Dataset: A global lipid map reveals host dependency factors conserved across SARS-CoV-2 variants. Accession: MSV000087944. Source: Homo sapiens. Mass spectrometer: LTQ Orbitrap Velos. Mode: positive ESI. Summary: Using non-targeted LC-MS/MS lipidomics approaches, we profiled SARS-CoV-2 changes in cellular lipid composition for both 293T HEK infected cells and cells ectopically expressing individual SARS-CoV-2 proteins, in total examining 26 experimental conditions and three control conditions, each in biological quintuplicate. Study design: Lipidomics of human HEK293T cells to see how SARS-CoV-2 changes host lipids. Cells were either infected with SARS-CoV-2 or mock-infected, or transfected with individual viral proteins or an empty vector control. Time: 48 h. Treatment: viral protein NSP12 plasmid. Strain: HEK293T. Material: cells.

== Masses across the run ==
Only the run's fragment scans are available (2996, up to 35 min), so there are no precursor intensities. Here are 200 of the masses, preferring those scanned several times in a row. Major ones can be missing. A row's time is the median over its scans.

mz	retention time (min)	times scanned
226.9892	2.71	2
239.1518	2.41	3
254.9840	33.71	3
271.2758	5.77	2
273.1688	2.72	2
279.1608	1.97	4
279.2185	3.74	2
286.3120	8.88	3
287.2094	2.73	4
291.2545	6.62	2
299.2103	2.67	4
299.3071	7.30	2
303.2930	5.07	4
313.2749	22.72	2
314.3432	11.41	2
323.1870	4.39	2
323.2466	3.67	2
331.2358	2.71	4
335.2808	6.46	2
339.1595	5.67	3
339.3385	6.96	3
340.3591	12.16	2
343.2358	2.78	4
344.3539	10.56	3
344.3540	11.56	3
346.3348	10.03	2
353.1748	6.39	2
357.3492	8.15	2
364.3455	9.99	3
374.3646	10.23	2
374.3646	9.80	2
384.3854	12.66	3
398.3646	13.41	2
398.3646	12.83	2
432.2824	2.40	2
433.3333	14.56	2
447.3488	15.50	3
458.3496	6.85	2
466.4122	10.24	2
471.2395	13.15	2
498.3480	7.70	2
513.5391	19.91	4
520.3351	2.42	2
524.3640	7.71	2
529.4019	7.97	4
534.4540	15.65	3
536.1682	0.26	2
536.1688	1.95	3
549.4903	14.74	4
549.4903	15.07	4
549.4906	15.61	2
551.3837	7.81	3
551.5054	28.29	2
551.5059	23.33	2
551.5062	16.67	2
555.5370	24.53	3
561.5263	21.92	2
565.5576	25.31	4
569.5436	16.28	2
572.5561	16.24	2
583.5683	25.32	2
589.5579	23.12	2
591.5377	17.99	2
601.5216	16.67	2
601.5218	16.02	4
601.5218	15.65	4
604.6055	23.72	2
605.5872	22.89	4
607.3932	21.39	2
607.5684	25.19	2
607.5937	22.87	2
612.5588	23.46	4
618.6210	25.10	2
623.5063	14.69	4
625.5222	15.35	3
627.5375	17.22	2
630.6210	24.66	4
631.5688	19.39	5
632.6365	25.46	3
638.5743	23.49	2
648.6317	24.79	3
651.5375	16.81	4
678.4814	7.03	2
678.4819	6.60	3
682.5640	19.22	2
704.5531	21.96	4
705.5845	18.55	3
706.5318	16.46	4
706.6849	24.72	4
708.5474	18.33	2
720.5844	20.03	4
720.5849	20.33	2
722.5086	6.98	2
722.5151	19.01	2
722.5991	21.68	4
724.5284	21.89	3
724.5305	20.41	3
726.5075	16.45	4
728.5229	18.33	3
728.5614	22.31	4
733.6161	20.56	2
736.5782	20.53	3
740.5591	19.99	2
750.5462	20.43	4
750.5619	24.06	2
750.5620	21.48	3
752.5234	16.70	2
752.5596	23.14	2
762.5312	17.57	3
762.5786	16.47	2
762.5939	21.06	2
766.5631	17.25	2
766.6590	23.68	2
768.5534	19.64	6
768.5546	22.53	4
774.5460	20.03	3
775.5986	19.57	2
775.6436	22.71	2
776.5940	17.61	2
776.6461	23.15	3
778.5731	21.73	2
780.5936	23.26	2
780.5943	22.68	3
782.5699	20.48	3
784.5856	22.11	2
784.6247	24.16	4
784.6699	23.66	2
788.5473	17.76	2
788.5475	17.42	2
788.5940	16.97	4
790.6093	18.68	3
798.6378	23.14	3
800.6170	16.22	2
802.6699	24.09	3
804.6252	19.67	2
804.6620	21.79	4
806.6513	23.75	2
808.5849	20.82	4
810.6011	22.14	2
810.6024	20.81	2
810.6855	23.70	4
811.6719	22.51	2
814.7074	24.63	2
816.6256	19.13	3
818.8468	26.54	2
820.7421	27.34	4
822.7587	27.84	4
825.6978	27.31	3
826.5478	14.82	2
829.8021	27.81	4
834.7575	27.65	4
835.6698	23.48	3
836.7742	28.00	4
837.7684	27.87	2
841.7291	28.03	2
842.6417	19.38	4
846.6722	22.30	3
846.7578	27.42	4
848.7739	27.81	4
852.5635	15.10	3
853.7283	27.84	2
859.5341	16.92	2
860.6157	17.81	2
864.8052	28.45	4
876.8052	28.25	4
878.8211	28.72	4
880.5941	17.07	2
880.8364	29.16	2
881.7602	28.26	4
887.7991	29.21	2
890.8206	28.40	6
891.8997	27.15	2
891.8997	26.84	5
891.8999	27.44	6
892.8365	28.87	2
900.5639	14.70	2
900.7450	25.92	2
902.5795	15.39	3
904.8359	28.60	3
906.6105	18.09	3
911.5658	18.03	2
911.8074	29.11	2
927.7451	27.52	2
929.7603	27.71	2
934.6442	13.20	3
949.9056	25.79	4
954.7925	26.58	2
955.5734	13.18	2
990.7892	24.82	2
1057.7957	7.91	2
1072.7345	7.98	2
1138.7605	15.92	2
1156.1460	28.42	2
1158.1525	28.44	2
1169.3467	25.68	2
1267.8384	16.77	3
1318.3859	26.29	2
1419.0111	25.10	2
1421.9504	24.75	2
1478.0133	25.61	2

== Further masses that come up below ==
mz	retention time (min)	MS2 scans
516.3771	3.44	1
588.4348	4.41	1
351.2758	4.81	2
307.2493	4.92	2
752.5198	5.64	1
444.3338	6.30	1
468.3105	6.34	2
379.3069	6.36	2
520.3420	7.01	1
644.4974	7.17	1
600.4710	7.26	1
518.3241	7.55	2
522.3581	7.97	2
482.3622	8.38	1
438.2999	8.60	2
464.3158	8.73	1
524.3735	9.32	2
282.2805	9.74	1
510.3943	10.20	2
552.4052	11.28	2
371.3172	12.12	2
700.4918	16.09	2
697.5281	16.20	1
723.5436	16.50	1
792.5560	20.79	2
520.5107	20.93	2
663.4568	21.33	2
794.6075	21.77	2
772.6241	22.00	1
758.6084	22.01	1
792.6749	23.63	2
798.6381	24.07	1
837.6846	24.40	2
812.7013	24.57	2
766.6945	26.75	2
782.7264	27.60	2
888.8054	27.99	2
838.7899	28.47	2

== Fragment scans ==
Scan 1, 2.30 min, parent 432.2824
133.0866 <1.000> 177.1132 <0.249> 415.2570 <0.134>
Nonaethylene glycol, OCCOCCOCCOCCOCCOCCOCCOCCOCCO; C18H38O10, [M+NH4]+. No standard was run.
Assigned peaks: 133.0866: C6H13O3+ (piece *CCOCCOCCO) | 177.1132: C8H17O4+ (piece *CCOCCOCCOCCO) | 415.2570: C18H39O10+ loss of NH3
Structure candidates for C18H38O10 [M+NH4]+, most likely first: Nonaethylene glycol, OCCOCCOCCOCCOCCOCCOCCOCCOCCO 90% | something else 10%

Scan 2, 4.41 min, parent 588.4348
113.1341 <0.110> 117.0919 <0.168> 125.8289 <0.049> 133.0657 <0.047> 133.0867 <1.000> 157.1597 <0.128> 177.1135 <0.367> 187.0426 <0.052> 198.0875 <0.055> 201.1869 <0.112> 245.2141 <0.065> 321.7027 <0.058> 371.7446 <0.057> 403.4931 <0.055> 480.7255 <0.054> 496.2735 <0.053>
[M+NH4]+ of C28H58O11; best candidate, uncertain: CCCCCCCCOCCOCCOCCOCCOCCOCCOCCOCCOCCOCCO. Class: Organooxygen compounds.
Assigned peaks: 117.0919: C6H13O2+ | 133.0657: C9H9O+ | 133.0867: C6H13O3+ | 157.1597: C10H21O+ | 177.1135: C8H17O4+
Structure candidates for C28H58O11 [M+NH4]+, most likely first: CCCCCCCCOCCOCCOCCOCCOCCOCCOCCOCCOCCOCCO 59% | CCCCC(CC)COCCOCCOCCOCCOCCOCCOCCOCCOCCOCCO 5% | something else 36%

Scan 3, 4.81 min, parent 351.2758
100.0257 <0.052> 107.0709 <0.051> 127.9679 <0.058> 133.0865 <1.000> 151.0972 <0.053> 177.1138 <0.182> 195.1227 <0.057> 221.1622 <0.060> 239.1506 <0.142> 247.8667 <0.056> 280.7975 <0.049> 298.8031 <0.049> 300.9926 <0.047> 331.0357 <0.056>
[M+H]+ of C18H38O6; best candidate, uncertain: 3,6,9,12,15-Pentaoxatricosan-1-ol, CCCCCCCCOCCOCCOCCOCCOCCO.
Assigned peaks: 107.0709: C4H11O3+ | 133.0865: C6H13O3+ | 151.0972: C6H15O4+ | 177.1138: C8H17O4+ | 195.1227: C8H19O5+ | 239.1506: C10H23O6+
Structure candidates for C18H38O6 [M+H]+, most likely first: 3,6,9,12,15-Pentaoxatricosan-1-ol, CCCCCCCCOCCOCCOCCOCCOCCO 68% | something else 32%

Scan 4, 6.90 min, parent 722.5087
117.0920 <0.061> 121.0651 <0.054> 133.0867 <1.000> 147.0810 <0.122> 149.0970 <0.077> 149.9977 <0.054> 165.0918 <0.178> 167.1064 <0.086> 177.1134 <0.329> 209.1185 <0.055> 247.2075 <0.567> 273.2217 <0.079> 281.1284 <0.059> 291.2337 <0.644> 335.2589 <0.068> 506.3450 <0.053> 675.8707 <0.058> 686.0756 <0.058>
[M+NH4]+ of C37H68O12; a weak lead is CCCCCCCCCc1ccc(OCCOCCOCCOCCOCCOCCOCCOCCOCCOCCOCCO)cc1 or something close to it. Class: Phenol ethers.
Assigned peaks: 117.0920: C6H13O2+ | 121.0651: C8H9O+ | 133.0867: C6H13O3+ | 147.0810: C10H11O+ | 149.0970: C10H13O+ | 165.0918: C10H13O2+ | 177.1134: C8H17O4+ | 209.1185: C12H17O3+ | 247.2075: C17H27O+ | 273.2217: C19H29O+ | 291.2337: C19H31O2+ | 335.2589: C21H35O3+
Structure candidates for C37H68O12 [M+NH4]+, most likely first: CCCCCCCCCc1ccc(OCCOCCOCCOCCOCCOCCOCCOCCOCCOCCOCCO)cc1 39% | CCCCCCC(C)(C)c1ccc(OCCOCCOCCOCCOCCOCCOCCOCCOCCOCCOCCO)cc1 5% | CCC(C)CCC(CC)c1ccc(OCCOCCOCCOCCOCCOCCOCCOCCOCCOCCOCCO)cc1 5% | CCCCCC(C)(CC)c1ccc(OCCOCCOCCOCCOCCOCCOCCOCCOCCOCCOCCO)cc1 4% | something else 47%

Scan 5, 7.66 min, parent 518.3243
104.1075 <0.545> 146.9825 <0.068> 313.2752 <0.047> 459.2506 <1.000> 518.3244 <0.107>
Probably LPC 16:0, C24H50NO7P, as [M+Na]+.
Assigned peaks: 104.1075: C5H14NO+ | 146.9825: C2H5NaO4P+ | 313.2752: C19H37O3+ | 459.2506: C21H41NaO7P+ loss of C3H9N | 518.3244: precursor

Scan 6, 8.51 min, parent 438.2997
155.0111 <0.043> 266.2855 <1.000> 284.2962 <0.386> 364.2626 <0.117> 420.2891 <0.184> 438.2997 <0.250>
Lipid LPE O-16:1 (C21H44NO6P, [M+H]+), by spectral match.
Assigned peaks: 155.0111: C3H8O5P+ | 266.2855: C18H36N+ | 284.2962: C18H38NO+ | 364.2626: C18H39NO4P+ loss of C3H6O2 | 420.2891: C21H43NO5P+ loss of H2O | 438.2997: precursor

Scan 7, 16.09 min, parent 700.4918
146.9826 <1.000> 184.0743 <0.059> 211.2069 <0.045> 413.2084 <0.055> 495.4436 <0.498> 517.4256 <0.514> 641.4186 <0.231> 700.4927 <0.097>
Tentative: PC 28:0 (C36H72NO8P, [M+Na]+). Sum composition; the individual chains are not resolved.
Assigned peaks: 146.9826: C2H5NaO4P+ | 211.2069: C14H27O+ | 413.2084: C19H35NaO6P+ | 495.4436: C31H59O4+ | 517.4256: C31H58NaO4+ | 700.4927: precursor

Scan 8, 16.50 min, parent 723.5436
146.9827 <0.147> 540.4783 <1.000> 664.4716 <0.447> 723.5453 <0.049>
Lipid SM 34:2;O2 (C39H77N2O6P, [M+Na]+); chains and positions are not fixed.
Assigned peaks: 146.9827: C2H5NaO4P+ | 664.4716: C36H68NNaO6P+ loss of C3H9N | 723.5453: precursor

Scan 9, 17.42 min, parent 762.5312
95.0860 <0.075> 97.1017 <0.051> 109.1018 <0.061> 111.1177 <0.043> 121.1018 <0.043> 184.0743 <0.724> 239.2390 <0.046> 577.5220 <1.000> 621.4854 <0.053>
Level 3: PS 34:1 | C40H76NO10P | [M+H]+.
Assigned peaks: 95.0860: C7H11+ | 97.1017: C7H13+ | 109.1018: C8H13+ | 111.1177: C8H15+ | 121.1018: C9H13+ | 239.2390: C16H31O+ | 577.5220: C37H69O4+

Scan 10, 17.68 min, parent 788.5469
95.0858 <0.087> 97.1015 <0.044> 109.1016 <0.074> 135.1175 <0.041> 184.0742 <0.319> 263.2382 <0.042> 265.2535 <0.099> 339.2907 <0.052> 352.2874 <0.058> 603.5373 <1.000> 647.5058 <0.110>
phosphatidylserine; PS 36:2; C42H78NO10P; [M+H]+. Sum composition; the individual chains are not resolved.
Assigned peaks: 95.0858: C7H11+ | 97.1015: C7H13+ | 109.1016: C8H13+ | 135.1175: C10H15+ | 263.2382: C18H31O+ | 265.2535: C18H33O+ | 339.2907: C21H39O3+ | 352.2874: C21H38NO3+ | 603.5373: C39H71O4+ | 647.5058: C36H72O7P+

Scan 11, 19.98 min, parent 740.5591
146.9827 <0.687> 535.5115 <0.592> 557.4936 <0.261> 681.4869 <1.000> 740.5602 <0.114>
Tentatively the lipid PC O-32:1 (C40H80NO7P, [M+Na]+).
Assigned peaks: 146.9827: C2H5NaO4P+ | 535.5115: C35H67O3+ | 681.4869: C37H71NaO7P+ loss of C3H9N | 740.5602: precursor

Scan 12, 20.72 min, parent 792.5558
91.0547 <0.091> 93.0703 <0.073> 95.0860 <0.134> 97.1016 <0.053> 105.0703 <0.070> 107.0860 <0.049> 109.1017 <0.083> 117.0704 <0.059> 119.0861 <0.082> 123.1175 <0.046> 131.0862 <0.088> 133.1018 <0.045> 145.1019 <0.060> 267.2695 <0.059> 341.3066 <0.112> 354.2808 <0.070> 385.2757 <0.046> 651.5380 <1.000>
Level 3: PE 40:6 | C45H78NO8P | [M+H]+. Only the total of carbons and double bonds is known.
Assigned peaks: 91.0547: C7H7+ | 93.0703: C7H9+ | 95.0860: C7H11+ | 97.1016: C7H13+ | 105.0703: C8H9+ | 107.0860: C8H11+ | 109.1017: C8H13+ | 117.0704: C9H9+ | 119.0861: C9H11+ | 123.1175: C9H15+ | 131.0862: C10H11+ | 133.1018: C10H13+ | 145.1019: C11H13+ | 267.2695: C18H35O+ | 341.3066: C21H41O3+ | 354.2808: C24H36NO+ | 385.2757: C25H37O3+ | 651.5380: C43H71O4+

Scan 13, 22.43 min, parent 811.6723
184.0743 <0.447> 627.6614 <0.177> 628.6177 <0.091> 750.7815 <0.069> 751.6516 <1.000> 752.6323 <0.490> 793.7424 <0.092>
Probably SM 42:3;O2, C47H91N2O6P, as [M+H]+.
Assigned peaks: 184.0743: C5H15NO4P+ | 751.6516: C45H88N2O4P+ loss of C2H4O2

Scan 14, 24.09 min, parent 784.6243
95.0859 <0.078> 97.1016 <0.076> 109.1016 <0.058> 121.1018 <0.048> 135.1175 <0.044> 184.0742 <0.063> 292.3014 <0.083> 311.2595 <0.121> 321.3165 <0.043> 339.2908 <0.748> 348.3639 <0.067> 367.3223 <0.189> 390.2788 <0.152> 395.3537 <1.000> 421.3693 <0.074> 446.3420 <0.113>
Lipid PE O-40:3 (C45H86NO7P, [M+H]+); chains and positions are not fixed.
Assigned peaks: 95.0859: C7H11+ | 97.1016: C7H13+ | 109.1016: C8H13+ | 121.1018: C9H13+ | 135.1175: C10H15+ | 184.0742: C5H15NO4P+ | 292.3014: C20H38N+ | 311.2595: C19H35O3+ | 321.3165: C22H41O+ | 339.2908: C21H39O3+ | 348.3639: C24H46N+ | 367.3223: C23H43O3+ | 390.2788: C20H41NO4P+ | 395.3537: C25H47O3+ | 421.3693: C27H49O3+ | 446.3420: C24H49NO4P+

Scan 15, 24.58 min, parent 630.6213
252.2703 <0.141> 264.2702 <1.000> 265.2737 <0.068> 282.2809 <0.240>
Lipid: Cer 18:1;O2/24:1 (C42H81NO3, [M+H-H2O]+).
Assigned peaks: 252.2703: C17H34N+ | 264.2702: C18H34N+ | 282.2809: C18H36NO+

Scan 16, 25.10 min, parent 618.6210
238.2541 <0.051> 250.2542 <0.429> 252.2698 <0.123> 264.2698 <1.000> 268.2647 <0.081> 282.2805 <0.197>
[M+H-H2O]+ of Cer 41:1;O2, C41H81NO3 (rule-based lipid annotation).
Assigned peaks: 238.2541: C16H32N+ | 250.2542: C17H32N+ | 252.2698: C17H34N+ | 264.2698: C18H34N+ | 268.2647: C17H34NO+ | 282.2805: C18H36NO+

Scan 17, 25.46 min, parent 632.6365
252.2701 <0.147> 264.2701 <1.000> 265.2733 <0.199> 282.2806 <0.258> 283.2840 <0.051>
The fragments point to ceramide: Cer 18:1;O2/24:0, C42H83NO3, [M+H-H2O]+.
Assigned peaks: 252.2701: C17H34N+ | 264.2701: C18H34N+ | 282.2806: C18H36NO+

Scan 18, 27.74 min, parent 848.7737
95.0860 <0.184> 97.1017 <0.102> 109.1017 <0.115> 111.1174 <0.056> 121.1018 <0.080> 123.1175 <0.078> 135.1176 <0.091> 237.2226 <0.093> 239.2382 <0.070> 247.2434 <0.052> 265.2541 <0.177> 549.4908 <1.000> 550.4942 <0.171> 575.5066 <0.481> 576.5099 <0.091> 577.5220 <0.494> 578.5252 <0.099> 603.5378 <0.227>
triacylglycerol; TG 50:2; C53H98O6; [M+NH4]+.
Assigned peaks: 95.0860: C7H11+ | 97.1017: C7H13+ | 109.1017: C8H13+ | 111.1174: C8H15+ | 121.1018: C9H13+ | 123.1175: C9H15+ | 135.1176: C10H15+ | 237.2226: C16H29O+ | 239.2382: C16H31O+ | 247.2434: C18H31+ | 265.2541: C18H33O+ | 549.4908: C35H65O4+ | 575.5066: C37H67O4+ | 577.5220: C37H69O4+ | 603.5378: C39H71O4+

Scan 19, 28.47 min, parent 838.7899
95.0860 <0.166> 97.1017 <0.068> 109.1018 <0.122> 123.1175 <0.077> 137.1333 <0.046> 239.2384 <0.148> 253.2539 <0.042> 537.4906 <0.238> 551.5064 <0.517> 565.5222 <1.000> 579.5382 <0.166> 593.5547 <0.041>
triacylglycerol; TG 49:0; C52H100O6; [M+NH4]+. Only the total of carbons and double bonds is known.
Assigned peaks: 95.0860: C7H11+ | 97.1017: C7H13+ | 109.1018: C8H13+ | 123.1175: C9H15+ | 137.1333: C10H17+ | 239.2384: C16H31O+ | 253.2539: C17H33O+ | 537.4906: C34H65O4+ | 551.5064: C35H67O4+ | 565.5222: C36H69O4+ | 579.5382: C37H71O4+ | 593.5547: C38H73O4+

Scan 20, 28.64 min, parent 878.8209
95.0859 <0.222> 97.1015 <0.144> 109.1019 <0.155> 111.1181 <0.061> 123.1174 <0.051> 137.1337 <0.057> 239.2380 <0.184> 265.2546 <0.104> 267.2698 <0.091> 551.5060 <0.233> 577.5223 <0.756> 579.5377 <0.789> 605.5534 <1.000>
Level 3: TG 52:1 | C55H104O6 | [M+NH4]+.
Assigned peaks: 95.0859: C7H11+ | 97.1015: C7H13+ | 109.1019: C8H13+ | 111.1181: C8H15+ | 123.1174: C9H15+ | 137.1337: C10H17+ | 239.2380: C16H31O+ | 265.2546: C18H33O+ | 267.2698: C18H35O+ | 551.5060: C35H67O4+ | 577.5223: C37H69O4+ | 579.5377: C37H71O4+ | 605.5534: C39H73O4+

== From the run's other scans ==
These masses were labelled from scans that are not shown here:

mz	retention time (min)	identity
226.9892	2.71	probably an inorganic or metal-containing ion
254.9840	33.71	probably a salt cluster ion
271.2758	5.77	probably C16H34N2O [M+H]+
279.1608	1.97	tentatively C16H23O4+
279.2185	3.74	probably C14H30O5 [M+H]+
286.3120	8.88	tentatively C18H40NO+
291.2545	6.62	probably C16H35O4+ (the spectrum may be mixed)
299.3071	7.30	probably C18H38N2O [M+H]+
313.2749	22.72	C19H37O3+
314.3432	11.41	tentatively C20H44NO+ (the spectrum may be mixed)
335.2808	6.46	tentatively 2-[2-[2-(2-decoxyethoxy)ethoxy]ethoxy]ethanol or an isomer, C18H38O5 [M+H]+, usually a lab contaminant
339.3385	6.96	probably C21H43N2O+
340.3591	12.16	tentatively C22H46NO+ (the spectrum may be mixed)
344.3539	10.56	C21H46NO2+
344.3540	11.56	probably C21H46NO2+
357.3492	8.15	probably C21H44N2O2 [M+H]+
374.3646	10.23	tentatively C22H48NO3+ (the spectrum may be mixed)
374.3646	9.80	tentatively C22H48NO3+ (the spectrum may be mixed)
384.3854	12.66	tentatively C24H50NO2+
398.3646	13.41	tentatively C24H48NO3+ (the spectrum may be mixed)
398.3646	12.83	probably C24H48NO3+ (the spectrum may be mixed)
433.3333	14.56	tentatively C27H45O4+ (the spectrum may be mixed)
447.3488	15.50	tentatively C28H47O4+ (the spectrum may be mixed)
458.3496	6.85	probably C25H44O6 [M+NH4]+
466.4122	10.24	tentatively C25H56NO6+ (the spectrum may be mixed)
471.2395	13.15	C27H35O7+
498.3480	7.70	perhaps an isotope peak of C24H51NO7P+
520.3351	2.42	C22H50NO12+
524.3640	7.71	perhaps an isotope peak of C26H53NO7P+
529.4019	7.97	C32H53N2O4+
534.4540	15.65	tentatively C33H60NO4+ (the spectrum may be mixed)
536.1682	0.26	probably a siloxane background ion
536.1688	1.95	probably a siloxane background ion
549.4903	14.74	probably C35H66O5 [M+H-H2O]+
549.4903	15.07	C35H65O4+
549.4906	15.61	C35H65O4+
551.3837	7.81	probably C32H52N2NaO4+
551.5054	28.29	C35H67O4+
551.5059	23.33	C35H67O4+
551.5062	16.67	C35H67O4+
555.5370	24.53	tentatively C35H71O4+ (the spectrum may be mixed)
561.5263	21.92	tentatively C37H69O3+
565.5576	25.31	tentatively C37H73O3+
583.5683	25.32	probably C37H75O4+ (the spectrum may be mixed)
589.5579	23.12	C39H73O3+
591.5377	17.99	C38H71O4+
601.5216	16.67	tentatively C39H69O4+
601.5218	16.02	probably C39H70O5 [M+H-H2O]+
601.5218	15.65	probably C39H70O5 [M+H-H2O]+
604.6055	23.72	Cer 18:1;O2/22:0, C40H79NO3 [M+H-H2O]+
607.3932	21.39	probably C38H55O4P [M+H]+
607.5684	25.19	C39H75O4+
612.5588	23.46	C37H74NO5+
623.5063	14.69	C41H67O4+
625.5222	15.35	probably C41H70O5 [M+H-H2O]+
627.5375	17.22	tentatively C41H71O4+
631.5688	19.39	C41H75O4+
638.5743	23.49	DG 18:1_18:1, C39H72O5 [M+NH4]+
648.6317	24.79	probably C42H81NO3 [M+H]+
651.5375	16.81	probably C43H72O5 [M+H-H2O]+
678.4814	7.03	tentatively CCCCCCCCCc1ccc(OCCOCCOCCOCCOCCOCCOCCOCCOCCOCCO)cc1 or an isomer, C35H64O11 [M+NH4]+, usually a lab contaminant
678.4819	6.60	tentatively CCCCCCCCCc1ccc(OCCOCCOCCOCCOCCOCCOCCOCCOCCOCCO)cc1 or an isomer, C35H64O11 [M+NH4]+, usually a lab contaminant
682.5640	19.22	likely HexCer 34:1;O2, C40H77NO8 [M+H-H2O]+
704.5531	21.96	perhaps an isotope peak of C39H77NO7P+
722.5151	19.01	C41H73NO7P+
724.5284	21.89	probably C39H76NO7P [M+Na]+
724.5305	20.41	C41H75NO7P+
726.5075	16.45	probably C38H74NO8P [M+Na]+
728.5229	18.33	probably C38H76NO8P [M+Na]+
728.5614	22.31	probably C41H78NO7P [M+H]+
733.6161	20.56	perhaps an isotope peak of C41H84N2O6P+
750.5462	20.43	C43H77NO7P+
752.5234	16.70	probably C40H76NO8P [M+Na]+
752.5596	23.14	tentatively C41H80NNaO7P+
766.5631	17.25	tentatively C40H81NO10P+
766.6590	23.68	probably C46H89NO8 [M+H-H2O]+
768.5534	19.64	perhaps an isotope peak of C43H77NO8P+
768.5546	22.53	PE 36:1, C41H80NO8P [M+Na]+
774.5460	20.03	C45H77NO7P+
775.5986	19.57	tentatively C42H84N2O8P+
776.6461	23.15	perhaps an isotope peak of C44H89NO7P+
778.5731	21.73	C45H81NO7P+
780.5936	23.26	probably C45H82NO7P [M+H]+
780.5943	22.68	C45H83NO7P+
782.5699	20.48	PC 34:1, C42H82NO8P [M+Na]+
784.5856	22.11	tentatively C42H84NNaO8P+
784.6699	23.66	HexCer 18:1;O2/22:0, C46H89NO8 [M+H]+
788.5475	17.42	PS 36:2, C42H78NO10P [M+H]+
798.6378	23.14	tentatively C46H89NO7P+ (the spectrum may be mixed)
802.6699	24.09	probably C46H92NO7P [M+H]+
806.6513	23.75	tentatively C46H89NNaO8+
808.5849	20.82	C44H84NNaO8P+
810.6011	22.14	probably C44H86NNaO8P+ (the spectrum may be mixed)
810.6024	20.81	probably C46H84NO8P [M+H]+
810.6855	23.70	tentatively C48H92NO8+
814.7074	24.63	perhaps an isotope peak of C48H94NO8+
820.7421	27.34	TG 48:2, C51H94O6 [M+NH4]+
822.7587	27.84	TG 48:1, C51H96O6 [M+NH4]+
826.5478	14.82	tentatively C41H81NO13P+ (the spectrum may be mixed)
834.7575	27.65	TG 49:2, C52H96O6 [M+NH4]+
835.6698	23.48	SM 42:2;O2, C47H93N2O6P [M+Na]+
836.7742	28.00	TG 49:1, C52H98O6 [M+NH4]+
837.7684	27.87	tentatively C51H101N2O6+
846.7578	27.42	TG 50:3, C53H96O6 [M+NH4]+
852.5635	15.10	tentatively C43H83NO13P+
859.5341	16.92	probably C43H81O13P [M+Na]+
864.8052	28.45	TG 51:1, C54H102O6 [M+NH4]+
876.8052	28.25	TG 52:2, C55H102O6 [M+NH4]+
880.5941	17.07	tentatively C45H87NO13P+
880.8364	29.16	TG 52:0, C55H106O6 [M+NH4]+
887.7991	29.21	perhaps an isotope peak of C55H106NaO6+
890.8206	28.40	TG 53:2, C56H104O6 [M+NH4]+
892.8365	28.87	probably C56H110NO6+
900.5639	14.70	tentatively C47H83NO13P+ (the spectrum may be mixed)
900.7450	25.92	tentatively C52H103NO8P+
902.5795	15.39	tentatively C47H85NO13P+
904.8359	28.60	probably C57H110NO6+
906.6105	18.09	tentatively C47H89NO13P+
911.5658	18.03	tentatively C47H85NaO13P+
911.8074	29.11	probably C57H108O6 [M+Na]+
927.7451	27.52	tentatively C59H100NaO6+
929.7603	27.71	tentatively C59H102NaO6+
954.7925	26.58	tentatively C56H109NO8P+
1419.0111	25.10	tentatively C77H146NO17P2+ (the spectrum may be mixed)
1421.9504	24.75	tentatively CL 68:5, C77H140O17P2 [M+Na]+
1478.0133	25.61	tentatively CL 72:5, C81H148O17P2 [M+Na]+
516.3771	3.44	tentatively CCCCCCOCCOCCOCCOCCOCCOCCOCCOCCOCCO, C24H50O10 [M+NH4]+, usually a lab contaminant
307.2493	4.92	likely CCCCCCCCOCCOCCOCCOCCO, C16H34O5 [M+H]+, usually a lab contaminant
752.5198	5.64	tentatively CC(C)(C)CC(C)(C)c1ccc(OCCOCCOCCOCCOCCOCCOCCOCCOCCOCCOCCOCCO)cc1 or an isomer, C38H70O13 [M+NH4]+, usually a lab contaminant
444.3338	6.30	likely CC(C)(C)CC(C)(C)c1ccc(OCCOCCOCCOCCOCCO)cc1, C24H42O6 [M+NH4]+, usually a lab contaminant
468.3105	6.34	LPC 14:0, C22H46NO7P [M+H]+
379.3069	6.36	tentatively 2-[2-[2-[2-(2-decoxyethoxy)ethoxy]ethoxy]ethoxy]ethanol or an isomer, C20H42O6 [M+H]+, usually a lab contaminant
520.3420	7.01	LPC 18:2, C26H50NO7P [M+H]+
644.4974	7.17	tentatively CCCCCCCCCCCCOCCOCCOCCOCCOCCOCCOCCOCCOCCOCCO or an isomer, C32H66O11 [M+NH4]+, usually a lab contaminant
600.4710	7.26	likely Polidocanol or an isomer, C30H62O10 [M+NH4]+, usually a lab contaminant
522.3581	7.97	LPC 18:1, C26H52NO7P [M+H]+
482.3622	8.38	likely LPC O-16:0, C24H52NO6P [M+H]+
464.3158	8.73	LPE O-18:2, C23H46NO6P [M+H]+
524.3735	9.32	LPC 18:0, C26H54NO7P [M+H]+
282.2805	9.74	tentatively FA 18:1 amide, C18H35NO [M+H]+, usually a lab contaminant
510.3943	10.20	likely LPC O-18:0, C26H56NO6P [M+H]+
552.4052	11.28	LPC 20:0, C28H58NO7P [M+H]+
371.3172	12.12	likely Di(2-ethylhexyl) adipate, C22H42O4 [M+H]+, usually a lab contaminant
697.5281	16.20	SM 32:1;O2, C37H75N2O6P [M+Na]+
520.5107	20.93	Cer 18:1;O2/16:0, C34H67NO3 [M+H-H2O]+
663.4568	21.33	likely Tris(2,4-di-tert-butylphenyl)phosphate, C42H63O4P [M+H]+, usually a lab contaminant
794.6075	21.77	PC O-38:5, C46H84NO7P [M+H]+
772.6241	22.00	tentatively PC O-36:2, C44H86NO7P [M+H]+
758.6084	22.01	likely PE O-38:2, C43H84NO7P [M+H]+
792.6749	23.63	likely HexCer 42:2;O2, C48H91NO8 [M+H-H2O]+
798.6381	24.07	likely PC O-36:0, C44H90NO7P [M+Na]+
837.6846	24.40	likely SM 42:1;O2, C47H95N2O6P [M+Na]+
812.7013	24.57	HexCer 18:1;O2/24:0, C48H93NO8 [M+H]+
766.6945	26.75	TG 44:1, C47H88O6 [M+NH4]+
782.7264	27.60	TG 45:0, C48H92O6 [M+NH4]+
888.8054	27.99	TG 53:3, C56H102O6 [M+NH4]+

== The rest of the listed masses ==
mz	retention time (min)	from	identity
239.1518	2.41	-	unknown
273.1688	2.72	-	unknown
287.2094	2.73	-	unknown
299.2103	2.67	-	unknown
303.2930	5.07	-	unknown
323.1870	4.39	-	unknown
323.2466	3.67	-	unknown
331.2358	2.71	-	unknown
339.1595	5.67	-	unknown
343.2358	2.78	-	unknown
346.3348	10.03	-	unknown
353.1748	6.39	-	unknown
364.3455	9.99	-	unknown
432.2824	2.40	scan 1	Nonaethylene glycol, C18H38O10 [M+NH4]+, usually a lab contaminant
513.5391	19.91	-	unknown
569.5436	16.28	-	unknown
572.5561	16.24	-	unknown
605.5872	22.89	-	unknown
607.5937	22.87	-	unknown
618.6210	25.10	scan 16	Cer 41:1;O2, C41H81NO3 [M+H-H2O]+
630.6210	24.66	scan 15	Cer 18:1;O2/24:1, C42H81NO3 [M+H-H2O]+
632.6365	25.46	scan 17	Cer 18:1;O2/24:0, C42H83NO3 [M+H-H2O]+
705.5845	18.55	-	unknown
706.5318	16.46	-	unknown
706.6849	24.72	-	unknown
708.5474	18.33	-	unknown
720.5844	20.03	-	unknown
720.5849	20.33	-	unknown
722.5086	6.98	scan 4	tentatively CCCCCCCCCc1ccc(OCCOCCOCCOCCOCCOCCOCCOCCOCCOCCOCCO)cc1 or an isomer, C37H68O12 [M+NH4]+, usually a lab contaminant
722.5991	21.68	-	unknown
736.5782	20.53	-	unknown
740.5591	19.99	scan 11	tentatively PC O-32:1, C40H80NO7P [M+Na]+
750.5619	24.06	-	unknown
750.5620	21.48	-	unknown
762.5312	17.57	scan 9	PS 34:1, C40H76NO10P [M+H]+
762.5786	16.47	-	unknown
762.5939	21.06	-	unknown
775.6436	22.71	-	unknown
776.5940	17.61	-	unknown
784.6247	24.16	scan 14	PE O-40:3, C45H86NO7P [M+H]+
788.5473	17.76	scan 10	PS 36:2, C42H78NO10P [M+H]+
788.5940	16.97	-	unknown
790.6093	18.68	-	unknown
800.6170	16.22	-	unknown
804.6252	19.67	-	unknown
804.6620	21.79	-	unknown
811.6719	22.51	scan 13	likely SM 42:3;O2, C47H91N2O6P [M+H]+
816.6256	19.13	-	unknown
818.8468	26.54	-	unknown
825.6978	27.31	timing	probably [M+Na]+ of the molecule that gives 820.7421 (TG 48:2)
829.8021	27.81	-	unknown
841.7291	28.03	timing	probably [M+Na]+ of the molecule that gives 836.7742 (TG 49:1)
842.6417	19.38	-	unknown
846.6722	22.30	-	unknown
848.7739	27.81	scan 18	TG 50:2, C53H98O6 [M+NH4]+
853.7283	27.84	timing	probably [M+Na]+ of the molecule that gives 848.7739 (TG 50:2)
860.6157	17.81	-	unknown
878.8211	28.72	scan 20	TG 52:1, C55H104O6 [M+NH4]+
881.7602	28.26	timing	probably [M+Na]+ of the molecule that gives 876.8052 (TG 52:2)
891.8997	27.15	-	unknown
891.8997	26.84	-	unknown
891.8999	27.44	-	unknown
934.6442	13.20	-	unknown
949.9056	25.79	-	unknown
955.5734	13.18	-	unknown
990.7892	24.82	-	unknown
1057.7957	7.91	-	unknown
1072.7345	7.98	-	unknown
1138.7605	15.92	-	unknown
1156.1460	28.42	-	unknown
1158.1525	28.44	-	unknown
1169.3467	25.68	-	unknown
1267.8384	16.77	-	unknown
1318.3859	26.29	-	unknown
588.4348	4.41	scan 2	tentatively CCCCCCCCOCCOCCOCCOCCOCCOCCOCCOCCOCCOCCO, C28H58O11 [M+NH4]+, usually a lab contaminant
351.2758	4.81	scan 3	tentatively 3,6,9,12,15-Pentaoxatricosan-1-ol, C18H38O6 [M+H]+, usually a lab contaminant
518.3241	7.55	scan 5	likely LPC 16:0, C24H50NO7P [M+Na]+
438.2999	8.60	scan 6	putatively LPE O-16:1, C21H44NO6P [M+H]+
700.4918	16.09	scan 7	tentatively PC 28:0 or an isomer, C36H72NO8P [M+Na]+
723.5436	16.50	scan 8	SM 34:2;O2, C39H77N2O6P [M+Na]+
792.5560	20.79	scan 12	PE 40:6, C45H78NO8P [M+H]+
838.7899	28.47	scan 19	TG 49:0, C52H100O6 [M+NH4]+

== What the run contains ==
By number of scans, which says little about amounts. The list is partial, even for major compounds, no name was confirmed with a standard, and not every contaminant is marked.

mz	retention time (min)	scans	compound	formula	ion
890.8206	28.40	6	TG 53:2	C56H104O6	[M+NH4]+
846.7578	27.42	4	TG 50:3	C53H96O6	[M+NH4]+
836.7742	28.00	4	TG 49:1	C52H98O6	[M+NH4]+
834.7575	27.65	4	TG 49:2	C52H96O6	[M+NH4]+
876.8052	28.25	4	TG 52:2	C55H102O6	[M+NH4]+
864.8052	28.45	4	TG 51:1	C54H102O6	[M+NH4]+
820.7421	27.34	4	TG 48:2	C51H94O6	[M+NH4]+
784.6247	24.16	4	PE O-40:3	C45H86NO7P	[M+H]+
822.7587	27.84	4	TG 48:1	C51H96O6	[M+NH4]+
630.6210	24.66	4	Cer 18:1;O2/24:1	C42H81NO3	[M+H-H2O]+
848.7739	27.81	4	TG 50:2	C53H98O6	[M+NH4]+
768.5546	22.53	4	PE 36:1	C41H80NO8P	[M+Na]+
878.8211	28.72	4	TG 52:1	C55H104O6	[M+NH4]+
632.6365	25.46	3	Cer 18:1;O2/24:0	C42H83NO3	[M+H-H2O]+
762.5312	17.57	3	PS 34:1	C40H76NO10P	[M+H]+
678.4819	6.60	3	tentatively CCCCCCCCCc1ccc(OCCOCCOCCOCCOCCOCCOCCOCCOCCOCCO)cc1 or an isomer, usually a lab contaminant	C35H64O11	[M+NH4]+
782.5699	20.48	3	PC 34:1	C42H82NO8P	[M+Na]+
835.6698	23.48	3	SM 42:2;O2	C47H93N2O6P	[M+Na]+
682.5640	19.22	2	likely HexCer 34:1;O2	C40H77NO8	[M+H-H2O]+
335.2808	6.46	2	tentatively 2-[2-[2-(2-decoxyethoxy)ethoxy]ethoxy]ethanol or an isomer, usually a lab contaminant	C18H38O5	[M+H]+
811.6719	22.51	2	likely SM 42:3;O2	C47H91N2O6P	[M+H]+
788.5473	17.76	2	PS 36:2	C42H78NO10P	[M+H]+
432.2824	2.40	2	Nonaethylene glycol, usually a lab contaminant	C18H38O10	[M+NH4]+
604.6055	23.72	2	Cer 18:1;O2/22:0	C40H79NO3	[M+H-H2O]+
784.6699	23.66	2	HexCer 18:1;O2/22:0	C46H89NO8	[M+H]+
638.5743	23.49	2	DG 18:1_18:1	C39H72O5	[M+NH4]+
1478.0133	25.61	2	tentatively CL 72:5	C81H148O17P2	[M+Na]+
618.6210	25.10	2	Cer 41:1;O2	C41H81NO3	[M+H-H2O]+
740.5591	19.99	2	tentatively PC O-32:1	C40H80NO7P	[M+Na]+
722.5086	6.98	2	tentatively CCCCCCCCCc1ccc(OCCOCCOCCOCCOCCOCCOCCOCCOCCOCCOCCO)cc1 or an isomer, usually a lab contaminant	C37H68O12	[M+NH4]+
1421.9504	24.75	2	tentatively CL 68:5	C77H140O17P2	[M+Na]+
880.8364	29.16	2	TG 52:0	C55H106O6	[M+NH4]+
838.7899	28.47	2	TG 49:0	C52H100O6	[M+NH4]+
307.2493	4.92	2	likely CCCCCCCCOCCOCCOCCOCCO, usually a lab contaminant	C16H34O5	[M+H]+
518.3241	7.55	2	likely LPC 16:0	C24H50NO7P	[M+Na]+
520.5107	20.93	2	Cer 18:1;O2/16:0	C34H67NO3	[M+H-H2O]+
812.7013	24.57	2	HexCer 18:1;O2/24:0	C48H93NO8	[M+H]+
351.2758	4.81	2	tentatively 3,6,9,12,15-Pentaoxatricosan-1-ol, usually a lab contaminant	C18H38O6	[M+H]+
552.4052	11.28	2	LPC 20:0	C28H58NO7P	[M+H]+
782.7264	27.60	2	TG 45:0	C48H92O6	[M+NH4]+
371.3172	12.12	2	likely Di(2-ethylhexyl) adipate, usually a lab contaminant	C22H42O4	[M+H]+
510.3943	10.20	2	likely LPC O-18:0	C26H56NO6P	[M+H]+
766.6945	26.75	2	TG 44:1	C47H88O6	[M+NH4]+
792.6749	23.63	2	likely HexCer 42:2;O2	C48H91NO8	[M+H-H2O]+
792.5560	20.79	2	PE 40:6	C45H78NO8P	[M+H]+
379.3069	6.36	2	tentatively 2-[2-[2-[2-(2-decoxyethoxy)ethoxy]ethoxy]ethoxy]ethanol or an isomer, usually a lab contaminant	C20H42O6	[M+H]+
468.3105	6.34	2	LPC 14:0	C22H46NO7P	[M+H]+
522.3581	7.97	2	LPC 18:1	C26H52NO7P	[M+H]+
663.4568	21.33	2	likely Tris(2,4-di-tert-butylphenyl)phosphate, usually a lab contaminant	C42H63O4P	[M+H]+
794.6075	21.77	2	PC O-38:5	C46H84NO7P	[M+H]+
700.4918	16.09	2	tentatively PC 28:0 or an isomer	C36H72NO8P	[M+Na]+
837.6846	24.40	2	likely SM 42:1;O2	C47H95N2O6P	[M+Na]+
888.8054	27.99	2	TG 53:3	C56H102O6	[M+NH4]+
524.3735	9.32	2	LPC 18:0	C26H54NO7P	[M+H]+
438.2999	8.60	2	putatively LPE O-16:1	C21H44NO6P	[M+H]+
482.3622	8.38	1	likely LPC O-16:0	C24H52NO6P	[M+H]+
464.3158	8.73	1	LPE O-18:2	C23H46NO6P	[M+H]+
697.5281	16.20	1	SM 32:1;O2	C37H75N2O6P	[M+Na]+
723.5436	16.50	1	SM 34:2;O2	C39H77N2O6P	[M+Na]+
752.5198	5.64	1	tentatively CC(C)(C)CC(C)(C)c1ccc(OCCOCCOCCOCCOCCOCCOCCOCCOCCOCCOCCOCCO)cc1 or an isomer, usually a lab contaminant	C38H70O13	[M+NH4]+
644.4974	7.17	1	tentatively CCCCCCCCCCCCOCCOCCOCCOCCOCCOCCOCCOCCOCCOCCO or an isomer, usually a lab contaminant	C32H66O11	[M+NH4]+
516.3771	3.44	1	tentatively CCCCCCOCCOCCOCCOCCOCCOCCOCCOCCOCCO, usually a lab contaminant	C24H50O10	[M+NH4]+
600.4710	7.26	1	likely Polidocanol or an isomer, usually a lab contaminant	C30H62O10	[M+NH4]+
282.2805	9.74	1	tentatively FA 18:1 amide, usually a lab contaminant	C18H35NO	[M+H]+
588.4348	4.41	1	tentatively CCCCCCCCOCCOCCOCCOCCOCCOCCOCCOCCOCCOCCO, usually a lab contaminant	C28H58O11	[M+NH4]+
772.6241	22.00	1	tentatively PC O-36:2	C44H86NO7P	[M+H]+
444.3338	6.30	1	likely CC(C)(C)CC(C)(C)c1ccc(OCCOCCOCCOCCOCCO)cc1, usually a lab contaminant	C24H42O6	[M+NH4]+
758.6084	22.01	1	likely PE O-38:2	C43H84NO7P	[M+H]+
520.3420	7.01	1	LPC 18:2	C26H50NO7P	[M+H]+
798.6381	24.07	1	likely PC O-36:0	C44H90NO7P	[M+Na]+